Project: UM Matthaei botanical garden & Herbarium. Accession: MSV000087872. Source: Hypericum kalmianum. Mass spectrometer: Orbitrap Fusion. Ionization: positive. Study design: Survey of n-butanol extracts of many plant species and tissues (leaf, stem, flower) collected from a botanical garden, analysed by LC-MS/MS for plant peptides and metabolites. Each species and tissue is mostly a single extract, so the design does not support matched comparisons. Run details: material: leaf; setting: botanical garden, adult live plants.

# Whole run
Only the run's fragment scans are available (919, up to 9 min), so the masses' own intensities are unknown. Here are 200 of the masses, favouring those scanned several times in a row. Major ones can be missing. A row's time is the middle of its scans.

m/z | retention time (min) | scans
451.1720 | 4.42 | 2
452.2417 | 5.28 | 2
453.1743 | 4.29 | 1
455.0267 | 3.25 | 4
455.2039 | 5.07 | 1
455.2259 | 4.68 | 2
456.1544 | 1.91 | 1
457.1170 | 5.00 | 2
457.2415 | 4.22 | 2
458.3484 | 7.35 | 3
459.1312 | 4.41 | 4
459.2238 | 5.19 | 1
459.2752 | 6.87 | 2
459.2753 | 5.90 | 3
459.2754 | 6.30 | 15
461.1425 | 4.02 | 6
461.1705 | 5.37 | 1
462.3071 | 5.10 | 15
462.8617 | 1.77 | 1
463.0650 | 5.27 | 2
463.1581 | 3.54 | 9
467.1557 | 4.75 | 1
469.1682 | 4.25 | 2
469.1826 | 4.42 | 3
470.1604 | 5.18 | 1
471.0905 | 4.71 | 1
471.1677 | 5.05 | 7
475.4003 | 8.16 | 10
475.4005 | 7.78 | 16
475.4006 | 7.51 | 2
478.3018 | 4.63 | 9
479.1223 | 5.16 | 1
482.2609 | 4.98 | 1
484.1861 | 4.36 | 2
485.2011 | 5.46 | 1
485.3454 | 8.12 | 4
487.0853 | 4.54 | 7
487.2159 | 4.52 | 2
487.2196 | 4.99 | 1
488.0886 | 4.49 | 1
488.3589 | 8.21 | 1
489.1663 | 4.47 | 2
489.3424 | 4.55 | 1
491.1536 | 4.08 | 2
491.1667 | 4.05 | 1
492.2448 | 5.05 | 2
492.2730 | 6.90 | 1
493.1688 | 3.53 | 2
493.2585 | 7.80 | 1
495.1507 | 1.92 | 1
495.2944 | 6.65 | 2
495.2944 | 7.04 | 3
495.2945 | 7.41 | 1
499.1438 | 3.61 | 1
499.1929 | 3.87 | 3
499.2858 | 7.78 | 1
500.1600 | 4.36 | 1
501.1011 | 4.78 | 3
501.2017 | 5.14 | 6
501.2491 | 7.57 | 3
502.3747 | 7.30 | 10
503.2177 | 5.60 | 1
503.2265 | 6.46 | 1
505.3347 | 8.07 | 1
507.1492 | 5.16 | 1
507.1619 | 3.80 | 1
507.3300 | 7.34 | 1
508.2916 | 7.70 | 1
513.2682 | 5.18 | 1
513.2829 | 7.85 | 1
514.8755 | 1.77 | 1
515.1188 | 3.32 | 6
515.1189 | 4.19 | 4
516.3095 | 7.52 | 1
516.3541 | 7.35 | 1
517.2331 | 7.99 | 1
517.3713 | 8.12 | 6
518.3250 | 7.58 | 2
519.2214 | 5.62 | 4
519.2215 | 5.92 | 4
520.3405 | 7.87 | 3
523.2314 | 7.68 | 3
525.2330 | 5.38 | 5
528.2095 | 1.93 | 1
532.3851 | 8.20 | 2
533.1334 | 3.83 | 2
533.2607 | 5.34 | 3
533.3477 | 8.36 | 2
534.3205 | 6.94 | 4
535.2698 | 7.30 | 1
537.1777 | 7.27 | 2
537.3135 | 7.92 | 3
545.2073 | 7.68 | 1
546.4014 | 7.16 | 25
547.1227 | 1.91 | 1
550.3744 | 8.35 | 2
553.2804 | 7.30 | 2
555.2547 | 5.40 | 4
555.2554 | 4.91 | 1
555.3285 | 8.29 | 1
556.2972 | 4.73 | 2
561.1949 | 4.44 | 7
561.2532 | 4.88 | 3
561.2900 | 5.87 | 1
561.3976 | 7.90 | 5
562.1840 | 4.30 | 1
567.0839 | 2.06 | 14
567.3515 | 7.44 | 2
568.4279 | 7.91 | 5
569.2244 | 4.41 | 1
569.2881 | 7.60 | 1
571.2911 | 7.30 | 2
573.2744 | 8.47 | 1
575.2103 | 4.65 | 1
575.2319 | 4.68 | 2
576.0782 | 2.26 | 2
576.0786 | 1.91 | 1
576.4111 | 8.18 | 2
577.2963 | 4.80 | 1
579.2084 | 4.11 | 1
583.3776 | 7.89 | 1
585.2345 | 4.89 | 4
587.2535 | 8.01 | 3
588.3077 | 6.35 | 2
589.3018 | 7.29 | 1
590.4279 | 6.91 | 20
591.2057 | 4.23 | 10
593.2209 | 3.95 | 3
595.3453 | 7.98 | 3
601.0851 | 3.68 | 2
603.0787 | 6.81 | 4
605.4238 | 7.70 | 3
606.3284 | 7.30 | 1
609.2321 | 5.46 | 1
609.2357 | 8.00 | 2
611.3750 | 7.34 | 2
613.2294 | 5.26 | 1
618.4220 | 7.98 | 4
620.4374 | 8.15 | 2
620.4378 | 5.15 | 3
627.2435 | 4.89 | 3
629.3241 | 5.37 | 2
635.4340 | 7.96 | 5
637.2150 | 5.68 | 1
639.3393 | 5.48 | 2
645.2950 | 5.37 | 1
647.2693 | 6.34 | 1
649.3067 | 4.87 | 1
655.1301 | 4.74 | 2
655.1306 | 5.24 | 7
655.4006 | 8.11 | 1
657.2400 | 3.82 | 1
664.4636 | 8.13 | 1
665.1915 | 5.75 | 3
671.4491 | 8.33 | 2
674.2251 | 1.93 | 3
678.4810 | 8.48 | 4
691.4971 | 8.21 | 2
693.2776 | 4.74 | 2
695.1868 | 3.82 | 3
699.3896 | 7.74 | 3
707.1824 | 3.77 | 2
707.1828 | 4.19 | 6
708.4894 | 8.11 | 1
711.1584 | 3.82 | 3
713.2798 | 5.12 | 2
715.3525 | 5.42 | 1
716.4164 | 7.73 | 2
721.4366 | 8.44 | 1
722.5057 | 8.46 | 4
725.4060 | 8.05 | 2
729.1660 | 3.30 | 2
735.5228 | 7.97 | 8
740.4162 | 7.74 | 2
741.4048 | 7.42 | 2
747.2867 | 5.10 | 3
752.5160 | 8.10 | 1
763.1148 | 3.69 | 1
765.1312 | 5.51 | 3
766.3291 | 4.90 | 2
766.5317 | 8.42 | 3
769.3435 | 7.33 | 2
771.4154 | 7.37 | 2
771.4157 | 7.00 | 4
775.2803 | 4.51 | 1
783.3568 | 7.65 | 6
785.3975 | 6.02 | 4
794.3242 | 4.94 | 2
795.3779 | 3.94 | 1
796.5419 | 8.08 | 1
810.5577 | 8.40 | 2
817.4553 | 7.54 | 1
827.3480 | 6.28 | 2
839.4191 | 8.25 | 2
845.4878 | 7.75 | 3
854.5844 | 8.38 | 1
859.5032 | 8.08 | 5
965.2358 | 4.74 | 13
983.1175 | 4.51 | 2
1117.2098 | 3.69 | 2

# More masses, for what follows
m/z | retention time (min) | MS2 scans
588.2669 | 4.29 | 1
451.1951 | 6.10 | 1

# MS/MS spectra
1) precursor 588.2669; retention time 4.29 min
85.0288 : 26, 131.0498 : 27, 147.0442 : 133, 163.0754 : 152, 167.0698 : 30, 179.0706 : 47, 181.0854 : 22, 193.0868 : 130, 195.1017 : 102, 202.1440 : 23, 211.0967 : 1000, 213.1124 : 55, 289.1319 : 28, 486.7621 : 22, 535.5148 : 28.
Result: [M+NH4]+ of C27H38O13; a weak lead is COc1cc(C(O)C(CO)Oc2c(OC)cc(CCCO)cc2OC)ccc1OC1OC(CO)C(O)C(O)C1O or something close to it. (p = 0.51). Class: Lignan glycosides.
Assigned peaks:
213.1124 C11H17O4+
211.0967 C11H15O4+
195.1017 C11H15O3+
193.0868 C11H13O3+
179.0706 C10H11O3+
163.0754 C10H11O2+
147.0442 C9H7O2+

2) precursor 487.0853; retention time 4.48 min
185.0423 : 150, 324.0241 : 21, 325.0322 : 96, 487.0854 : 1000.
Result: [M+Na]+ of C21H20O12; a weak lead is Hyperoside, O=c1c(OC2OC(CO)C(O)C(O)C2O)c(-c2ccc(O)c(O)c2)oc2cc(O)cc(O)c12 or something close to it. (p = 0.65). Class: Flavonoids.
Assigned peaks:
487.0854 C21H20NaO12+ precursor
325.0322 C15H10NaO7+ loss of C6H10O5
324.0241 C15H9NaO7+•
185.0423 C6H10NaO5+

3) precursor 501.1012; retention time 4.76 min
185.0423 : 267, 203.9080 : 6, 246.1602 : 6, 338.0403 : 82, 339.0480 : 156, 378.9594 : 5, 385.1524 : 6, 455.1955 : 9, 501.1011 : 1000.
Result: [M+Na]+ of C22H22O12; a weak lead is Isorhamnetin-3-O-glucoside, COc1cc(-c2oc3cc(O)cc(O)c3c(=O)c2OC2OC(CO)C(O)C(O)C2O)ccc1O or something close to it. (p = 0.65). Class: Flavonoids.
Assigned peaks:
501.1011 C22H22NaO12+ precursor
339.0480 C16H12NaO7+ loss of C6H10O5
338.0403 C16H11NaO7+•
185.0423 C6H10NaO5+

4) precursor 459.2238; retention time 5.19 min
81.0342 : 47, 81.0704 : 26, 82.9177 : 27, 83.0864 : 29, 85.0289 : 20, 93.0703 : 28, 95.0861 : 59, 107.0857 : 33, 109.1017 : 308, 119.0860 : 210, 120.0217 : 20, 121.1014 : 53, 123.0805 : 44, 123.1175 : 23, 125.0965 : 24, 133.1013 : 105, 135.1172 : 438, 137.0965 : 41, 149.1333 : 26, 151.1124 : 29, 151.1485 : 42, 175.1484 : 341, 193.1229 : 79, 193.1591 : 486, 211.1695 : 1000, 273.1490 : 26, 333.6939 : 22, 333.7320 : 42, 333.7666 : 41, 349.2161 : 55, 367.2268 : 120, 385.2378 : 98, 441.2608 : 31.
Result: [M+H]+ of C22H34O10; a weak lead is CC1=CC(=O)CC(C)(C)C1CCC(C)OC1OC(COC(=O)CC(=O)O)C(O)C(O)C1O or something close to it. (p = 0.68). Class: Fatty Acyls.
Assigned peaks:
211.1695 C13H23O2+
193.1591 C13H21O+
193.1229 C12H17O2+
175.1484 C13H19+
151.1485 C11H19+
137.0965 C9H13O+
135.1172 C10H15+
133.1013 C10H13+
123.0805 C8H11O+
121.1014 C9H13+
119.0860 C9H11+
109.1017 C8H13+
95.0861 C7H11+
81.0342 C5H5O+

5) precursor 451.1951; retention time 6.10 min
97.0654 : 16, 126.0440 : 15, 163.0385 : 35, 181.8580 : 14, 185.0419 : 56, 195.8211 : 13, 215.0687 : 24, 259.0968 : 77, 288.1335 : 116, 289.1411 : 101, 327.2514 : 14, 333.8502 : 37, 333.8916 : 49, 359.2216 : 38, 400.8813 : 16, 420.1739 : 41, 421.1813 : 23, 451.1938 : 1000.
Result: [M+Na]+ of C21H32O9; a weak lead is CCCCOCC=Cc1cc(OC)c(OC2OC(CO)C(O)C(O)C2O)c(OC)c1 or something close to it. (p = 0.58). Class: Organooxygen compounds. This scan alone may not settle the call.
Assigned peaks:
451.1938 C21H32NaO9+ precursor
420.1739 C20H29NaO8+•
289.1411 C15H22NaO4+ loss of C6H10O5
288.1335 C15H21NaO4+•
215.0687 C11H12NaO3+
185.0419 C6H10NaO5+
163.0385 C9H7O3+
97.0654 C6H9O+

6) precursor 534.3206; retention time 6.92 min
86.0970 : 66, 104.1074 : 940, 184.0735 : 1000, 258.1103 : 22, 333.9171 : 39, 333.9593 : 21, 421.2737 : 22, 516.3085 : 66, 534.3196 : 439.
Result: Probably PC 18:2, C26H48NO8P, as [M+H]+. (p = 0.88).
Assigned peaks:
534.3196 C26H49NO8P+ precursor
516.3085 C26H47NO7P+ loss of H2O
184.0735 C5H15NO4P+
104.1074 C5H14NO+
86.0970 C5H12N+

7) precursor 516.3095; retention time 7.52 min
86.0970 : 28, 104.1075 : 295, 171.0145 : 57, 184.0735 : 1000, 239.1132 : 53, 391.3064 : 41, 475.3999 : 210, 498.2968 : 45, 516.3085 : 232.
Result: [M+H]+ of LPC 18:4, C26H46NO7P (rule-based lipid annotation).
Assigned peaks:
516.3085 C26H47NO7P+ precursor
498.2968 C26H45NO6P+ loss of H2O
184.0735 C5H15NO4P+
104.1075 C5H14NO+

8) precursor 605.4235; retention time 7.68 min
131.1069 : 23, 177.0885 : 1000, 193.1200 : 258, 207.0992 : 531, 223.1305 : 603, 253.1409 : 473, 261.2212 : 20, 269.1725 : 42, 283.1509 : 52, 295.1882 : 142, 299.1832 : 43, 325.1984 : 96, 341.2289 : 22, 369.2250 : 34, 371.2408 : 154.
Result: [M+Na]+ of C30H62O10; a weak lead is Polidocanol, CCCCCCCCCCCCOCCOCCOCCOCCOCCOCCOCCOCCOCCO or something close to it. This ion alone may not settle the call. (p = 0.63).
Assigned peaks:
371.2408 C18H36NaO6+
299.1832 C14H28NaO5+
269.1725 C13H26NaO4+

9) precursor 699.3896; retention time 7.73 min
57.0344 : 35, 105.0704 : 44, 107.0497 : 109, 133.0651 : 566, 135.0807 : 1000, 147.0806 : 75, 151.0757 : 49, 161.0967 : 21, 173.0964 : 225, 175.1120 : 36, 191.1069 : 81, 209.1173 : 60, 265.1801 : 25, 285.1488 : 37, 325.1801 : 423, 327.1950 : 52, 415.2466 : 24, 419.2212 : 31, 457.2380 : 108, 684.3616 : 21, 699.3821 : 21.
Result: [M+H]+ of C43H54O8; a weak lead is CCCCOCC(O)COc1ccc(C(C)(C)c2ccc(OCC(O)COc3ccc(C(C)(C)c4ccc(OCC5CO5)cc4)cc3)cc2)cc1 or something close to it. (p = 0.52). Class: Benzene and substituted derivatives.
Ranked candidates for C43H54O8 [M+H]+:
CCCCOCC(O)COc1ccc(C(C)(C)c2ccc(OCC(O)COc3ccc(C(C)(C)c4ccc(OCC5CO5)cc4)cc3)cc2)cc1, p=40%
CC(C)COCC(O)COc1ccc(C(C)(C)c2ccc(OCC(O)COc3ccc(C(C)(C)c4ccc(OCC5CO5)cc4)cc3)cc2)cc1, p=12%
something else, p=48%
Assigned peaks:
699.3821 C43H55O8+ precursor
457.2380 C30H33O4+
327.1950 C21H27O3+
325.1801 C21H25O3+
209.1173 C12H17O3+
191.1069 C12H15O2+
173.0964 C12H13O+
151.0757 C9H11O2+
147.0806 C10H11O+
135.0807 C9H11O+
133.0651 C9H9O+
107.0497 C7H7O+
105.0704 C8H9+

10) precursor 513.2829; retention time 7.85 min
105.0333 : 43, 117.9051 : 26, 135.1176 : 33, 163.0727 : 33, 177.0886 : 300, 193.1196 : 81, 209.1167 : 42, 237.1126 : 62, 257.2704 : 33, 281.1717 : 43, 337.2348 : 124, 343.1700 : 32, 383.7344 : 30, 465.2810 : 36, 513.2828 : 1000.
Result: [M+Na]+ of C28H42O7; best candidate, uncertain: CCCCOCCOCC(O)COc1ccc(C(C)(C)c2ccc(OCC(O)COC)cc2)cc1. (p = 0.61). Class: Benzene and substituted derivatives. This ion alone may not settle the call.
Assigned peaks:
513.2828 C28H42NaO7+ precursor
337.2348 C18H34NaO4+ loss of C10H8O3
281.1717 C14H26NaO4+
237.1126 C13H17O4+
209.1167 C12H17O3+
193.1196 C10H18NaO2+
177.0886 C9H14NaO2+
163.0727 C8H12NaO2+
135.1176 C10H15+
105.0333 C7H5O+

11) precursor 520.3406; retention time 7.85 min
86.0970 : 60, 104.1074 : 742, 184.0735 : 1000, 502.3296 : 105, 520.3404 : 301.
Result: [M+H]+ of LPC 18:2, C26H50NO7P (rule-based lipid annotation).
Assigned peaks:
520.3404 C26H51NO7P+ precursor
502.3296 C26H49NO6P+ loss of H2O
184.0735 C5H15NO4P+
104.1074 C5H14NO+
86.0970 C5H12N+

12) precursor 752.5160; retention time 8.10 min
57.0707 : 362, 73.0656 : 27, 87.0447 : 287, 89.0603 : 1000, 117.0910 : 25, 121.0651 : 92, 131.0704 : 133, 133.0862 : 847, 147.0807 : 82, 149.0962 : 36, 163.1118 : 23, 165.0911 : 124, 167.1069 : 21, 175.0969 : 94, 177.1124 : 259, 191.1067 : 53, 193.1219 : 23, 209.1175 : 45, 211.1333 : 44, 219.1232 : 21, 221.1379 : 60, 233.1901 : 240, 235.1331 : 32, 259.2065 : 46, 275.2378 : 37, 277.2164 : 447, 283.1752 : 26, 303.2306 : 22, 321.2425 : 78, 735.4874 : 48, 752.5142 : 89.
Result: Likely CC(C)(C)CC(C)(C)c1ccc(OCCOCCOCCOCCOCCOCCOCCOCCOCCOCCOCCOCCO)cc1 (C38H70O13, [M+NH4]+). (p = 0.74). Class: Benzene and substituted derivatives.
Ranked candidates for C38H70O13 [M+NH4]+:
CC(C)(C)CC(C)(C)c1ccc(OCCOCCOCCOCCOCCOCCOCCOCCOCCOCCOCCOCCO)cc1, p=74%
CCCCCCCCc1ccc(OCCOCCOCCOCCOCCOCCOCCOCCOCCOCCOCCOCCO)cc1, p=4%
something else, p=22%
Assigned peaks:
752.5142 C38H74NO13+ precursor
735.4874 C38H71O13+ loss of NH3
321.2425 C20H33O3+ (piece *CCOCCOCCOc1ccc(C(C)(C)CC(C)(C)C)cc1)
277.2164 C18H29O2+ (piece *CCOCCOc1ccc(C(C)(C)CC(C)(C)C)cc1)
259.2065 C18H27O+
233.1901 C16H25O+ (piece *CCOc1ccc(C(C)(C)CC(C)(C)C)cc1)
221.1379 C10H21O5+ (piece *CCOCCOCCOCCOCCO)
211.1333 C12H19O3+
209.1175 C12H17O3+
191.1067 C12H15O2+
177.1124 C8H17O4+ (piece *CCOCCOCCOCCO)
175.0969 C8H15O4+
165.0911 C10H13O2+
147.0807 C10H11O+
133.0862 C6H13O3+ (piece *CCOCCOCCO)
131.0704 C6H11O3+
121.0651 C8H9O+
89.0603 C4H9O2+ (piece *CCOCCO)
87.0447 C4H7O2+
57.0707 C4H9+ (piece *C(C)(C)C)

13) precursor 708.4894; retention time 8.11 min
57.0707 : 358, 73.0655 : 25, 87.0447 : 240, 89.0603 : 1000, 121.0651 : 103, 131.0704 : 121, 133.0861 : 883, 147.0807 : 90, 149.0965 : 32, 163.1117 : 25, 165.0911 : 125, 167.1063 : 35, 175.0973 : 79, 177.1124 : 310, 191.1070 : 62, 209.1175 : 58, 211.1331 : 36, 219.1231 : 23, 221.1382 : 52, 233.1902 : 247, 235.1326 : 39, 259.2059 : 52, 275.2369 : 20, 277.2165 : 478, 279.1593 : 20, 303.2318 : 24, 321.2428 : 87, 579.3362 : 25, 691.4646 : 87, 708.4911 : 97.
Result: [M+NH4]+ of C36H66O12; best candidate, uncertain: Octoxynol-11, CC(C)(C)CC(C)(C)c1ccc(OCCOCCOCCOCCOCCOCCOCCOCCOCCOCCOCCO)cc1. (p = 0.65). Class: Benzene and substituted derivatives.
Ranked candidates for C36H66O12 [M+NH4]+:
Octoxynol-11, CC(C)(C)CC(C)(C)c1ccc(OCCOCCOCCOCCOCCOCCOCCOCCOCCOCCOCCO)cc1, p=65%
CCCCCCCCc1ccc(OCCOCCOCCOCCOCCOCCOCCOCCOCCOCCOCCO)cc1, p=3%
something else, p=32%
Assigned peaks:
708.4911 C36H70NO12+ precursor
691.4646 C36H67O12+ loss of NH3
321.2428 C20H33O3+
277.2165 C18H29O2+
259.2059 C18H27O+
233.1902 C16H25O+
221.1382 C10H21O5+
209.1175 C12H17O3+
191.1070 C12H15O2+
177.1124 C8H17O4+
175.0973 C8H15O4+
165.0911 C10H13O2+
147.0807 C10H11O+
133.0861 C6H13O3+
131.0704 C6H11O3+
121.0651 C8H9O+
89.0603 C4H9O2+
87.0447 C4H7O2+
57.0707 C4H9+

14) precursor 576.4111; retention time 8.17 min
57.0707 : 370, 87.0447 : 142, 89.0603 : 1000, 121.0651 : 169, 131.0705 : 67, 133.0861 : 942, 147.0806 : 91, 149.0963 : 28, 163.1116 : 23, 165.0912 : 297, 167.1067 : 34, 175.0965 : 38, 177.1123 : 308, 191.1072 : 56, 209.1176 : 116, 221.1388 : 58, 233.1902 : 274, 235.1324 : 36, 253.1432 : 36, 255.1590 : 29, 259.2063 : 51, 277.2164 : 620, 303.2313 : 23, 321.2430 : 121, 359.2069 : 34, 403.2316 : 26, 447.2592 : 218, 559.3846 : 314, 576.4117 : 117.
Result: [M+NH4]+ of C30H54O9; best candidate, uncertain: Anapoe-X-114, CC(C)(C)CC(C)(C)c1ccc(OCCOCCOCCOCCOCCOCCOCCOCCO)cc1. (p = 0.54).
Ranked candidates for C30H54O9 [M+NH4]+:
Anapoe-X-114, CC(C)(C)CC(C)(C)c1ccc(OCCOCCOCCOCCOCCOCCOCCOCCO)cc1, p=54%
CCCCCCCCc1ccc(OCCOCCOCCOCCOCCOCCOCCOCCO)cc1, p=11%
something else, p=35%
Assigned peaks:
576.4117 C30H58NO9+ precursor
559.3846 C30H55O9+ loss of NH3
447.2592 C22H39O9+ loss of C8H19N
277.2164 C18H29O2+
259.2063 C18H27O+
233.1902 C16H25O+
221.1388 C10H21O5+
209.1176 C12H17O3+
191.1072 C12H15O2+
177.1123 C8H17O4+
165.0912 C10H13O2+
147.0806 C10H11O+
133.0861 C6H13O3+
131.0705 C6H11O3+
121.0651 C8H9O+
89.0603 C4H9O2+
87.0447 C4H7O2+
57.0707 C4H9+

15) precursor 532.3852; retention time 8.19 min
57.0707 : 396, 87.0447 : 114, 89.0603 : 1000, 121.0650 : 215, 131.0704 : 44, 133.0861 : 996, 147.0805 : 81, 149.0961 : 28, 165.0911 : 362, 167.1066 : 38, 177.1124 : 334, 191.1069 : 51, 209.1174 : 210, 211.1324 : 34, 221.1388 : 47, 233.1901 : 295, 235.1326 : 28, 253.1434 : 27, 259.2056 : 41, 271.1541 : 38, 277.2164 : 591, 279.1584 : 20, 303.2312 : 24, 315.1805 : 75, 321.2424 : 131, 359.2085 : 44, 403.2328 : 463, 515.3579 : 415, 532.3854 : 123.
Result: Likely CC(C)(C)CC(C)(C)c1ccc(OCCOCCOCCOCCOCCOCCOCCO)cc1 (C28H50O8, [M+NH4]+). (p = 0.79). Class: Benzene and substituted derivatives.
Ranked candidates for C28H50O8 [M+NH4]+:
CC(C)(C)CC(C)(C)c1ccc(OCCOCCOCCOCCOCCOCCOCCO)cc1, p=79%
something else, p=21%
Assigned peaks:
532.3854 C28H54NO8+ precursor
515.3579 C28H51O8+ loss of NH3
403.2328 C20H35O8+ (piece *c1ccc(OCCOCCOCCOCCOCCOCCOCCO)cc1)
359.2085 C18H31O7+ loss of C10H23NO
315.1805 C16H27O6+
277.2164 C18H29O2+ (piece *CCOCCOc1ccc(C(C)(C)CC(C)(C)C)cc1)
259.2056 C18H27O+
233.1901 C16H25O+ (piece *CCOc1ccc(C(C)(C)CC(C)(C)C)cc1)
209.1174 C12H17O3+
191.1069 C12H15O2+
165.0911 C10H13O2+
147.0805 C10H11O+
131.0704 C6H11O3+
121.0650 C8H9O+
87.0447 C4H7O2+
57.0707 C4H9+ (piece *C(C)(C)C)

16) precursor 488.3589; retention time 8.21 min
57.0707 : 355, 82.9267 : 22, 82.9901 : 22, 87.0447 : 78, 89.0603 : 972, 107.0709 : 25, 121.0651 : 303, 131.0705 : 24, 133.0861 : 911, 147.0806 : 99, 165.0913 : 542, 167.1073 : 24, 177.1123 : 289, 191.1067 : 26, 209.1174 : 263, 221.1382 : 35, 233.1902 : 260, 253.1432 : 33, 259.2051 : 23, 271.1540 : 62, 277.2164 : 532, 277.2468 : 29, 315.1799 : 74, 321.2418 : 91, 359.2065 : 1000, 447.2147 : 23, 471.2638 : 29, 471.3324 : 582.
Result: Likely CC(C)(C)CC(C)(C)c1ccc(OCCOCCOCCOCCOCCOCCO)cc1 (C26H46O7, [M+NH4]+). (p = 0.78). Class: Benzene and substituted derivatives.
Ranked candidates for C26H46O7 [M+NH4]+:
CC(C)(C)CC(C)(C)c1ccc(OCCOCCOCCOCCOCCOCCO)cc1, p=78%
something else, p=22%
Assigned peaks:
471.3324 C26H47O7+ loss of NH3
359.2065 C18H31O7+ (piece *c1ccc(OCCOCCOCCOCCOCCOCCO)cc1)
315.1799 C16H27O6+ loss of C10H23NO
271.1540 C14H23O5+
233.1902 C16H25O+ (piece *CCOc1ccc(C(C)(C)CC(C)(C)C)cc1)
209.1174 C12H17O3+
165.0913 C10H13O2+
147.0806 C10H11O+
121.0651 C8H9O+
87.0447 C4H7O2+
57.0707 C4H9+ (piece *C(C)(C)C)

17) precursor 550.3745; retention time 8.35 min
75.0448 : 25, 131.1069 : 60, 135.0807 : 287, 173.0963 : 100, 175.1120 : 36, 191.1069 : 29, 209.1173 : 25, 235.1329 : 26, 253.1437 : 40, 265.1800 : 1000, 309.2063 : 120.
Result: [M+NH4]+ of C31H48O7; best candidate, uncertain: CCCCOCCOCC(O)COc1ccc(C(C)(C)c2ccc(OCC(O)COCCCC)cc2)cc1. (p = 0.65). Class: Benzene and substituted derivatives.
Ranked candidates for C31H48O7 [M+NH4]+:
CCCCOCCOCC(O)COc1ccc(C(C)(C)c2ccc(OCC(O)COCCCC)cc2)cc1, p=65%
CC(C)COCCOCC(O)COc1ccc(C(C)(C)c2ccc(OCC(O)COCC(C)C)cc2)cc1 (in silico), p=3%
something else, p=32%
Assigned peaks:
309.2063 C18H29O4+
265.1800 C16H25O3+
253.1437 C14H21O4+
173.0963 C12H13O+
135.0807 C9H11O+
131.1069 C7H15O2+

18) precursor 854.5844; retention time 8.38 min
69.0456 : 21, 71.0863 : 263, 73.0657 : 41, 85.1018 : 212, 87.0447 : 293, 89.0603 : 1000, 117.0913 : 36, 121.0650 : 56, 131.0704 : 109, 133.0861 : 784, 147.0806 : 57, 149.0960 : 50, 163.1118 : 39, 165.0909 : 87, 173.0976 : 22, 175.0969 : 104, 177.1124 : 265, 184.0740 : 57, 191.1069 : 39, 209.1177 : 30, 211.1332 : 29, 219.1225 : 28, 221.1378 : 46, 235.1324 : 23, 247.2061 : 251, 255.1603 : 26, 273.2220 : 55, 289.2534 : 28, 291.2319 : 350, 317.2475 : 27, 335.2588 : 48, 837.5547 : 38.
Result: [M+NH4]+ of C43H80O15; a weak lead is CCCCCCCCCc1ccc(OCCOCCOCCOCCOCCOCCOCCOCCOCCOCCOCCOCCOCCOCCO)cc1 or something close to it. (p = 0.52).
Ranked candidates for C43H80O15 [M+NH4]+:
CCCCCCCCCc1ccc(OCCOCCOCCOCCOCCOCCOCCOCCOCCOCCOCCOCCOCCOCCO)cc1, p=33%
CCC(C)CCC(CC)c1ccc(OCCOCCOCCOCCOCCOCCOCCOCCOCCOCCOCCOCCOCCOCCO)cc1, p=6%
CCCCCCC(C)(C)c1ccc(OCCOCCOCCOCCOCCOCCOCCOCCOCCOCCOCCOCCOCCOCCO)cc1, p=4%
something else, p=57%
Assigned peaks:
335.2588 C21H35O3+
291.2319 C19H31O2+
273.2220 C19H29O+
247.2061 C17H27O+
221.1378 C10H21O5+
177.1124 C8H17O4+
175.0969 C8H15O4+
165.0909 C10H13O2+
149.0960 C10H13O+
147.0806 C10H11O+
133.0861 C6H13O3+
131.0704 C6H11O3+
121.0650 C8H9O+
89.0603 C4H9O2+
87.0447 C4H7O2+
85.1018 C6H13+
73.0657 C4H9O+
71.0863 C5H11+

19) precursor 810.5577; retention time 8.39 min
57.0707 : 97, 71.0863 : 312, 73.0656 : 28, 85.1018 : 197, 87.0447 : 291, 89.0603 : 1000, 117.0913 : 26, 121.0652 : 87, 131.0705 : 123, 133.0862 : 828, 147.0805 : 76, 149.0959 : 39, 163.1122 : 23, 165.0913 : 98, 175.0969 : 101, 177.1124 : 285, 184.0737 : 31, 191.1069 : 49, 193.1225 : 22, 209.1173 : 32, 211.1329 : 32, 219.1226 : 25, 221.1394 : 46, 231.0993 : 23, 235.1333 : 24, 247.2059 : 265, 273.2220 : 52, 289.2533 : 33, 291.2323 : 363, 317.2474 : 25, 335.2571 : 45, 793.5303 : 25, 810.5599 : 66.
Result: [M+NH4]+ of C41H76O14; a weak lead is CCCCCCCCCc1ccc(OCCOCCOCCOCCOCCOCCOCCOCCOCCOCCOCCOCCOCCO)cc1 or something close to it. (p = 0.52).
Ranked candidates for C41H76O14 [M+NH4]+:
CCCCCCCCCc1ccc(OCCOCCOCCOCCOCCOCCOCCOCCOCCOCCOCCOCCOCCO)cc1, p=23%
CCCCCCC(C)(C)c1ccc(OCCOCCOCCOCCOCCOCCOCCOCCOCCOCCOCCOCCOCCO)cc1, p=5%
CCC(C)CCC(CC)c1ccc(OCCOCCOCCOCCOCCOCCOCCOCCOCCOCCOCCOCCOCCO)cc1, p=5%
CCCCCC(C)(CC)c1ccc(OCCOCCOCCOCCOCCOCCOCCOCCOCCOCCOCCOCCOCCO)cc1, p=3%
something else, p=64%
Assigned peaks:
810.5599 C41H80NO14+ precursor
335.2571 C21H35O3+
291.2323 C19H31O2+
273.2220 C19H29O+
247.2059 C17H27O+
221.1394 C10H21O5+
191.1069 C12H15O2+
177.1124 C8H17O4+
175.0969 C8H15O4+
165.0913 C10H13O2+
147.0805 C10H11O+
133.0862 C6H13O3+
131.0705 C6H11O3+
121.0652 C8H9O+
89.0603 C4H9O2+
87.0447 C4H7O2+
85.1018 C6H13+
71.0863 C5H11+
57.0707 C4H9+

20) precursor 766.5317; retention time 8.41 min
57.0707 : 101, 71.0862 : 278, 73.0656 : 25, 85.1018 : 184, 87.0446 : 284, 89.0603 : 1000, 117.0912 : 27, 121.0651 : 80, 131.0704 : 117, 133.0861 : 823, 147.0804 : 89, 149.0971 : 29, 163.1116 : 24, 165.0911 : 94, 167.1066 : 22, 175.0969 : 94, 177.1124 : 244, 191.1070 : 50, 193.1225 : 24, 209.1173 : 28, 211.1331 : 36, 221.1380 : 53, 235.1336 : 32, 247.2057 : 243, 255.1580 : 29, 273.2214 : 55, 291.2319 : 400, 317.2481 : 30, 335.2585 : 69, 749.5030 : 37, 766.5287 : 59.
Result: [M+NH4]+ of C39H72O13; a weak lead is CCCCCCCCCc1ccc(OCCOCCOCCOCCOCCOCCOCCOCCOCCOCCOCCOCCO)cc1 or something close to it. (p = 0.52).
Ranked candidates for C39H72O13 [M+NH4]+:
CCCCCCCCCc1ccc(OCCOCCOCCOCCOCCOCCOCCOCCOCCOCCOCCOCCO)cc1, p=33%
CCCCCCC(C)(C)c1ccc(OCCOCCOCCOCCOCCOCCOCCOCCOCCOCCOCCOCCO)cc1, p=4%
something else, p=63%
Assigned peaks:
766.5287 C39H76NO13+ precursor
335.2585 C21H35O3+
291.2319 C19H31O2+
273.2214 C19H29O+
247.2057 C17H27O+
221.1380 C10H21O5+
191.1070 C12H15O2+
177.1124 C8H17O4+
175.0969 C8H15O4+
165.0911 C10H13O2+
147.0804 C10H11O+
133.0861 C6H13O3+
131.0704 C6H11O3+
121.0651 C8H9O+
89.0603 C4H9O2+
87.0446 C4H7O2+
85.1018 C6H13+
71.0862 C5H11+
57.0707 C4H9+

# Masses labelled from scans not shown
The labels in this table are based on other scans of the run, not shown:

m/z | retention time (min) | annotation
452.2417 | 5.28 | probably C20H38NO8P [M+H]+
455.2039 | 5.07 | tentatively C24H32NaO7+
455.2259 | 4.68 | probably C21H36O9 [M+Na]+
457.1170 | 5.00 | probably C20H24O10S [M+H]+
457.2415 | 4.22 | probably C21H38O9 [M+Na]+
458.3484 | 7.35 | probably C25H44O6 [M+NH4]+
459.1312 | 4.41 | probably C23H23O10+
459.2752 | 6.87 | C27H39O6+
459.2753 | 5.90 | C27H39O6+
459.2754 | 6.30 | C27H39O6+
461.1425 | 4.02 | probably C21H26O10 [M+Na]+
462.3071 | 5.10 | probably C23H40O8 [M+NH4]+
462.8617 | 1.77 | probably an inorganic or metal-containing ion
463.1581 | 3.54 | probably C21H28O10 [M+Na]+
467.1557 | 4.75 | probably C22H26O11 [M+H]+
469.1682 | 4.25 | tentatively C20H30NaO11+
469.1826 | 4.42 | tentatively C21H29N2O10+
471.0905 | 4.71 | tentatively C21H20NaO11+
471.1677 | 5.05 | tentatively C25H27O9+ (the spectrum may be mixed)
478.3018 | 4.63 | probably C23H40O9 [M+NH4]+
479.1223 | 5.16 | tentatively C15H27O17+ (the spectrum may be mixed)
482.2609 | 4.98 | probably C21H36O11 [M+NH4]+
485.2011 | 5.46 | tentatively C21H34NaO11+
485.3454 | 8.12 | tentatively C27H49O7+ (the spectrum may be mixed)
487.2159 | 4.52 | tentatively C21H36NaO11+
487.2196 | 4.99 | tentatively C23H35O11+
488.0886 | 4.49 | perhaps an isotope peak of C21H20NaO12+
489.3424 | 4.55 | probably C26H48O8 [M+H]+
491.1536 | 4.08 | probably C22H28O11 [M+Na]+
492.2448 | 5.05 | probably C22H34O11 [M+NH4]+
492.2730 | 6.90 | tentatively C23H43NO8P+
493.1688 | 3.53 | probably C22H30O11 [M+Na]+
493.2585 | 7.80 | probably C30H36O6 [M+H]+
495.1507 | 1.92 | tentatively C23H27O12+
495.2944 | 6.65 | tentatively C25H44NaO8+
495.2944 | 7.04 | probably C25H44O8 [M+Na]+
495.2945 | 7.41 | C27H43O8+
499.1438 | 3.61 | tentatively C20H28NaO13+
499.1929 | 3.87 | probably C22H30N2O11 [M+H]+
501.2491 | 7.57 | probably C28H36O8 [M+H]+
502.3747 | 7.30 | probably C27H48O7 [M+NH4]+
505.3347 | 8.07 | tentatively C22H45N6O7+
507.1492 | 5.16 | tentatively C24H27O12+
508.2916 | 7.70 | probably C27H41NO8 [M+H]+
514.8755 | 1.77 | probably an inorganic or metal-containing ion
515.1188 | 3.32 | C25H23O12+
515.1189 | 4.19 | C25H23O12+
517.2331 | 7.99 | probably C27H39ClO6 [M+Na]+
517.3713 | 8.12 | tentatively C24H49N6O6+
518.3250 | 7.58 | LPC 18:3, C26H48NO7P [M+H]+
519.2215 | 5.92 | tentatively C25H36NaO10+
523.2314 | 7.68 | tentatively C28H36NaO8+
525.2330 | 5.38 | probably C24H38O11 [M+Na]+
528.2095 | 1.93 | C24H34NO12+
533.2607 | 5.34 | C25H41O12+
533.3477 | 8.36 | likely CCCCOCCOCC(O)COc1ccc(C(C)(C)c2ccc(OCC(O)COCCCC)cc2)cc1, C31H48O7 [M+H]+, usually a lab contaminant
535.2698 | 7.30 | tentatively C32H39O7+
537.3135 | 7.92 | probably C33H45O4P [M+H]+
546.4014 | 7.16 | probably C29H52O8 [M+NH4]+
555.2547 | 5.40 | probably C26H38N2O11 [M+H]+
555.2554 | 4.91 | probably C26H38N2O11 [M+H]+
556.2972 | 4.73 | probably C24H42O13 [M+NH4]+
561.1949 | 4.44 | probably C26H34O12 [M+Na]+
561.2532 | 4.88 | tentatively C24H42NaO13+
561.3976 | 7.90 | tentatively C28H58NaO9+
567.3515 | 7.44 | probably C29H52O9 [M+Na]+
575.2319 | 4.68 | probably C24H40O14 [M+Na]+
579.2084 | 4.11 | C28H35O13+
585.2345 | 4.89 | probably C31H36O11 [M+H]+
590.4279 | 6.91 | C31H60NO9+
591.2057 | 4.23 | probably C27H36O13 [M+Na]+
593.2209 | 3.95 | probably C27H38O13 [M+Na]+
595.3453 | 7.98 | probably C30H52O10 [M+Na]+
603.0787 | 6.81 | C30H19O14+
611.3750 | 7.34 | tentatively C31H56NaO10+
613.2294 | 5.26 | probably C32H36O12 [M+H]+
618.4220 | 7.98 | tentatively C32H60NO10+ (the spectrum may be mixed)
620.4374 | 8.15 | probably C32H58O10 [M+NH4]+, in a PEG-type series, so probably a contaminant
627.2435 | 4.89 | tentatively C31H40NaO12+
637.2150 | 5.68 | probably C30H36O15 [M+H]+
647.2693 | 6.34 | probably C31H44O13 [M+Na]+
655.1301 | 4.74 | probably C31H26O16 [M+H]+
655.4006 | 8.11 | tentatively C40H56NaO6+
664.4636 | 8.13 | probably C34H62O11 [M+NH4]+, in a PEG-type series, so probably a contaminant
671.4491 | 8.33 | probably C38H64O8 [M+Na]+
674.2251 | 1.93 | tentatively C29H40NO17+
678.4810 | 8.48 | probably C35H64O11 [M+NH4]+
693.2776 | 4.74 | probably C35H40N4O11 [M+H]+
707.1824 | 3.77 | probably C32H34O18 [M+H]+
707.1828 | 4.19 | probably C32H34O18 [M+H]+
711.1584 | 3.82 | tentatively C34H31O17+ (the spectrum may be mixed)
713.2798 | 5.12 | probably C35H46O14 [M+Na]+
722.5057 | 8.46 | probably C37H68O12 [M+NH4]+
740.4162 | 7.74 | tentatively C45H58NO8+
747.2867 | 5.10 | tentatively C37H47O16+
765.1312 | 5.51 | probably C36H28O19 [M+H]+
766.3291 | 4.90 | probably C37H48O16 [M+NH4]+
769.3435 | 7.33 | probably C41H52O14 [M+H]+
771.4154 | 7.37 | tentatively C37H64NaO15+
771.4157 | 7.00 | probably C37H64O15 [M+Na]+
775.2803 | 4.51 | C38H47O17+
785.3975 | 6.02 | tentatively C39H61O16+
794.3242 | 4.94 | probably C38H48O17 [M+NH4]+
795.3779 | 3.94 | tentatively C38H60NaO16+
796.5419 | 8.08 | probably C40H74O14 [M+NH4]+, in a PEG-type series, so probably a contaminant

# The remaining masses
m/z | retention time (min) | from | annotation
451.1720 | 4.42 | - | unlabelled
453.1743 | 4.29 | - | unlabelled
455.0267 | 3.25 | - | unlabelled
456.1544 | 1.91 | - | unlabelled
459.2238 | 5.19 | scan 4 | tentatively CC1=CC(=O)CC(C)(C)C1CCC(C)OC1OC(COC(=O)CC(=O)O)C(O)C(O)C1O or an isomer, C22H34O10 [M+H]+
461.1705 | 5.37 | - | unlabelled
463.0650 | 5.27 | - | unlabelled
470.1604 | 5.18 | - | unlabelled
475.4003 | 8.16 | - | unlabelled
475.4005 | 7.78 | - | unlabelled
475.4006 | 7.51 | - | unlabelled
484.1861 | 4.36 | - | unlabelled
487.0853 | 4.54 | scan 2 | tentatively Hyperoside or an isomer, C21H20O12 [M+Na]+
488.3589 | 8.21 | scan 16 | likely CC(C)(C)CC(C)(C)c1ccc(OCCOCCOCCOCCOCCOCCO)cc1, C26H46O7 [M+NH4]+, usually a lab contaminant
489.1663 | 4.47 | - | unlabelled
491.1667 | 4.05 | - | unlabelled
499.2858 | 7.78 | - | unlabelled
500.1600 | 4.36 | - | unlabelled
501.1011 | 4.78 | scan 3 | tentatively Isorhamnetin-3-O-glucoside or an isomer, C22H22O12 [M+Na]+
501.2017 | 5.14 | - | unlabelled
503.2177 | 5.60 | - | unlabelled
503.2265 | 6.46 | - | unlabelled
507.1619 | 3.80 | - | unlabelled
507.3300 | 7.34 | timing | probably [M+Na]+ of the molecule that gives 502.3747 (C27H48O7)
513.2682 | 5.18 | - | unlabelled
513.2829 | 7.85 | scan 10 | tentatively CCCCOCCOCC(O)COc1ccc(C(C)(C)c2ccc(OCC(O)COC)cc2)cc1, C28H42O7 [M+Na]+
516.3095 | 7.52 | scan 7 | LPC 18:4, C26H46NO7P [M+H]+
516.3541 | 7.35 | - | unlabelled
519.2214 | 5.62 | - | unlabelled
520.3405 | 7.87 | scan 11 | LPC 18:2, C26H50NO7P [M+H]+
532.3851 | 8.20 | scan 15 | likely CC(C)(C)CC(C)(C)c1ccc(OCCOCCOCCOCCOCCOCCOCCO)cc1, C28H50O8 [M+NH4]+, usually a lab contaminant
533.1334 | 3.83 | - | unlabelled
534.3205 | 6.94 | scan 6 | likely PC 18:2, C26H48NO8P [M+H]+
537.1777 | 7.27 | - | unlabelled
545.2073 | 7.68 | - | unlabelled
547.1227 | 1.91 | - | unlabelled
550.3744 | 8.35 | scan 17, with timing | probably [M+NH4]+ of the molecule that gives 533.3477 (C31H48O7), usually a lab contaminant
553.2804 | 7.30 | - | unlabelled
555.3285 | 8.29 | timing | probably [M+Na]+ of the molecule that gives 533.3477 (C31H48O7), usually a lab contaminant
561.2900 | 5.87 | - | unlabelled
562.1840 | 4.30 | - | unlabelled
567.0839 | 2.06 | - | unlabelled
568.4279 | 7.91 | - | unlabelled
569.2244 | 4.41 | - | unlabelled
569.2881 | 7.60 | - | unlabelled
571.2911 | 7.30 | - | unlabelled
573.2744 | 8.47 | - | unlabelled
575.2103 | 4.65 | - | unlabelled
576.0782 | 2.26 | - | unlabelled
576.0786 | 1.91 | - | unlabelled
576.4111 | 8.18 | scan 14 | tentatively Anapoe-X-114, C30H54O9 [M+NH4]+, usually a lab contaminant
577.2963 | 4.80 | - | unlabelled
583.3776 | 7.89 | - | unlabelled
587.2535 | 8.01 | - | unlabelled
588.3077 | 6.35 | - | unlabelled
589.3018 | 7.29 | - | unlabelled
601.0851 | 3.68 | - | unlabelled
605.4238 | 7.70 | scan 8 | tentatively Polidocanol or an isomer, C30H62O10 [M+Na]+, usually a lab contaminant
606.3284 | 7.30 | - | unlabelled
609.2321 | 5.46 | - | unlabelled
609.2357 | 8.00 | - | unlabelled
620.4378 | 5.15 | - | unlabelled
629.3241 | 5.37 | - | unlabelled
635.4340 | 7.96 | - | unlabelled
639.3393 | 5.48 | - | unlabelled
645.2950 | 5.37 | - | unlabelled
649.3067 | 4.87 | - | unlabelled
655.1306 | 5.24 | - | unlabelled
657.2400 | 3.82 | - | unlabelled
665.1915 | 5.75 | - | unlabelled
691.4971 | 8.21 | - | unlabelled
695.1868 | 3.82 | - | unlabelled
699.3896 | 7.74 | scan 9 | tentatively CCCCOCC(O)COc1ccc(C(C)(C)c2ccc(OCC(O)COc3ccc(C(C)(C)c4ccc(OCC5CO5)cc4)cc3)cc2)cc1 or an isomer, C43H54O8 [M+H]+
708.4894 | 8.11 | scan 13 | tentatively Octoxynol-11, C36H66O12 [M+NH4]+, usually a lab contaminant
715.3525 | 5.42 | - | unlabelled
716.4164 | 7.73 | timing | probably [M+NH4]+ of the molecule that gives 699.3896 (C43H54O8)
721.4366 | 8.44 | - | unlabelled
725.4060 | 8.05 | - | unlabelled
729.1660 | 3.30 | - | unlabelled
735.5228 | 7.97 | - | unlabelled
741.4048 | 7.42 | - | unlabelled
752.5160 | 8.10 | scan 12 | likely CC(C)(C)CC(C)(C)c1ccc(OCCOCCOCCOCCOCCOCCOCCOCCOCCOCCOCCOCCO)cc1, C38H70O13 [M+NH4]+, usually a lab contaminant
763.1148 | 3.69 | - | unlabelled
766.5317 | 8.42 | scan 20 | tentatively CCCCCCCCCc1ccc(OCCOCCOCCOCCOCCOCCOCCOCCOCCOCCOCCOCCO)cc1 or an isomer, C39H72O13 [M+NH4]+, usually a lab contaminant
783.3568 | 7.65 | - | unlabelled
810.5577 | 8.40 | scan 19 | tentatively CCCCCCCCCc1ccc(OCCOCCOCCOCCOCCOCCOCCOCCOCCOCCOCCOCCOCCO)cc1 or an isomer, C41H76O14 [M+NH4]+, usually a lab contaminant
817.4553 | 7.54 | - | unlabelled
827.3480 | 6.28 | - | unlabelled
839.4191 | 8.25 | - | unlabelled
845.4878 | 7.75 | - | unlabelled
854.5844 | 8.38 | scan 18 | tentatively CCCCCCCCCc1ccc(OCCOCCOCCOCCOCCOCCOCCOCCOCCOCCOCCOCCOCCOCCO)cc1 or an isomer, C43H80O15 [M+NH4]+, usually a lab contaminant
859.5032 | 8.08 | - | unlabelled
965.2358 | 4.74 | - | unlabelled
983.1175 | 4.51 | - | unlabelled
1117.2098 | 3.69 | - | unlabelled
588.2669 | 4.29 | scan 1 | tentatively COc1cc(C(O)C(CO)Oc2c(OC)cc(CCCO)cc2OC)ccc1OC1OC(CO)C(O)C(O)C1O or an isomer, C27H38O13 [M+NH4]+
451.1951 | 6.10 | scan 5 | tentatively CCCCOCC=Cc1cc(OC)c(OC2OC(CO)C(O)C(O)C2O)c(OC)c1 or an isomer, C21H32O9 [M+Na]+

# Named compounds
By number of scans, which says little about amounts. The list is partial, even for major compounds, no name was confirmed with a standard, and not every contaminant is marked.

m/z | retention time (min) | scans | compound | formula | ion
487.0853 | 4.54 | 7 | tentatively Hyperoside or an isomer | C21H20O12 | [M+Na]+
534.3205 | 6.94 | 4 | likely PC 18:2 | C26H48NO8P | [M+H]+
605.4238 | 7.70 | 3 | tentatively Polidocanol or an isomer, usually a lab contaminant | C30H62O10 | [M+Na]+
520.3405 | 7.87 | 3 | LPC 18:2 | C26H50NO7P | [M+H]+
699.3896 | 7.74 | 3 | tentatively CCCCOCC(O)COc1ccc(C(C)(C)c2ccc(OCC(O)COc3ccc(C(C)(C)c4ccc(OCC5CO5)cc4)cc3)cc2)cc1 or an isomer | C43H54O8 | [M+H]+
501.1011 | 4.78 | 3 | tentatively Isorhamnetin-3-O-glucoside or an isomer | C22H22O12 | [M+Na]+
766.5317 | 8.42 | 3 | tentatively CCCCCCCCCc1ccc(OCCOCCOCCOCCOCCOCCOCCOCCOCCOCCOCCOCCO)cc1 or an isomer, usually a lab contaminant | C39H72O13 | [M+NH4]+
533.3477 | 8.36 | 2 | likely CCCCOCCOCC(O)COc1ccc(C(C)(C)c2ccc(OCC(O)COCCCC)cc2)cc1, usually a lab contaminant | C31H48O7 | [M+H]+
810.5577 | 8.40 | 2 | tentatively CCCCCCCCCc1ccc(OCCOCCOCCOCCOCCOCCOCCOCCOCCOCCOCCOCCOCCO)cc1 or an isomer, usually a lab contaminant | C41H76O14 | [M+NH4]+
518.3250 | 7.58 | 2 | LPC 18:3 | C26H48NO7P | [M+H]+
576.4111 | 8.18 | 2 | tentatively Anapoe-X-114, usually a lab contaminant | C30H54O9 | [M+NH4]+
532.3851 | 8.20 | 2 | likely CC(C)(C)CC(C)(C)c1ccc(OCCOCCOCCOCCOCCOCCOCCO)cc1, usually a lab contaminant | C28H50O8 | [M+NH4]+
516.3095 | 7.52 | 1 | LPC 18:4 | C26H46NO7P | [M+H]+
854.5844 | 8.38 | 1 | tentatively CCCCCCCCCc1ccc(OCCOCCOCCOCCOCCOCCOCCOCCOCCOCCOCCOCCOCCOCCO)cc1 or an isomer, usually a lab contaminant | C43H80O15 | [M+NH4]+
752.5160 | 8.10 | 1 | likely CC(C)(C)CC(C)(C)c1ccc(OCCOCCOCCOCCOCCOCCOCCOCCOCCOCCOCCOCCO)cc1, usually a lab contaminant | C38H70O13 | [M+NH4]+
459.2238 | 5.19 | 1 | tentatively CC1=CC(=O)CC(C)(C)C1CCC(C)OC1OC(COC(=O)CC(=O)O)C(O)C(O)C1O or an isomer | C22H34O10 | [M+H]+
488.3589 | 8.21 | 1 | likely CC(C)(C)CC(C)(C)c1ccc(OCCOCCOCCOCCOCCOCCO)cc1, usually a lab contaminant | C26H46O7 | [M+NH4]+
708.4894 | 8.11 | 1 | tentatively Octoxynol-11, usually a lab contaminant | C36H66O12 | [M+NH4]+
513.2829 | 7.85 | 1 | tentatively CCCCOCCOCC(O)COc1ccc(C(C)(C)c2ccc(OCC(O)COC)cc2)cc1 | C28H42O7 | [M+Na]+
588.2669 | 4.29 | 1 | tentatively COc1cc(C(O)C(CO)Oc2c(OC)cc(CCCO)cc2OC)ccc1OC1OC(CO)C(O)C(O)C1O or an isomer | C27H38O13 | [M+NH4]+
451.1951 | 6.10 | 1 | tentatively CCCCOCC=Cc1cc(OC)c(OC2OC(CO)C(O)C(O)C2O)c(OC)c1 or an isomer | C21H32O9 | [M+Na]+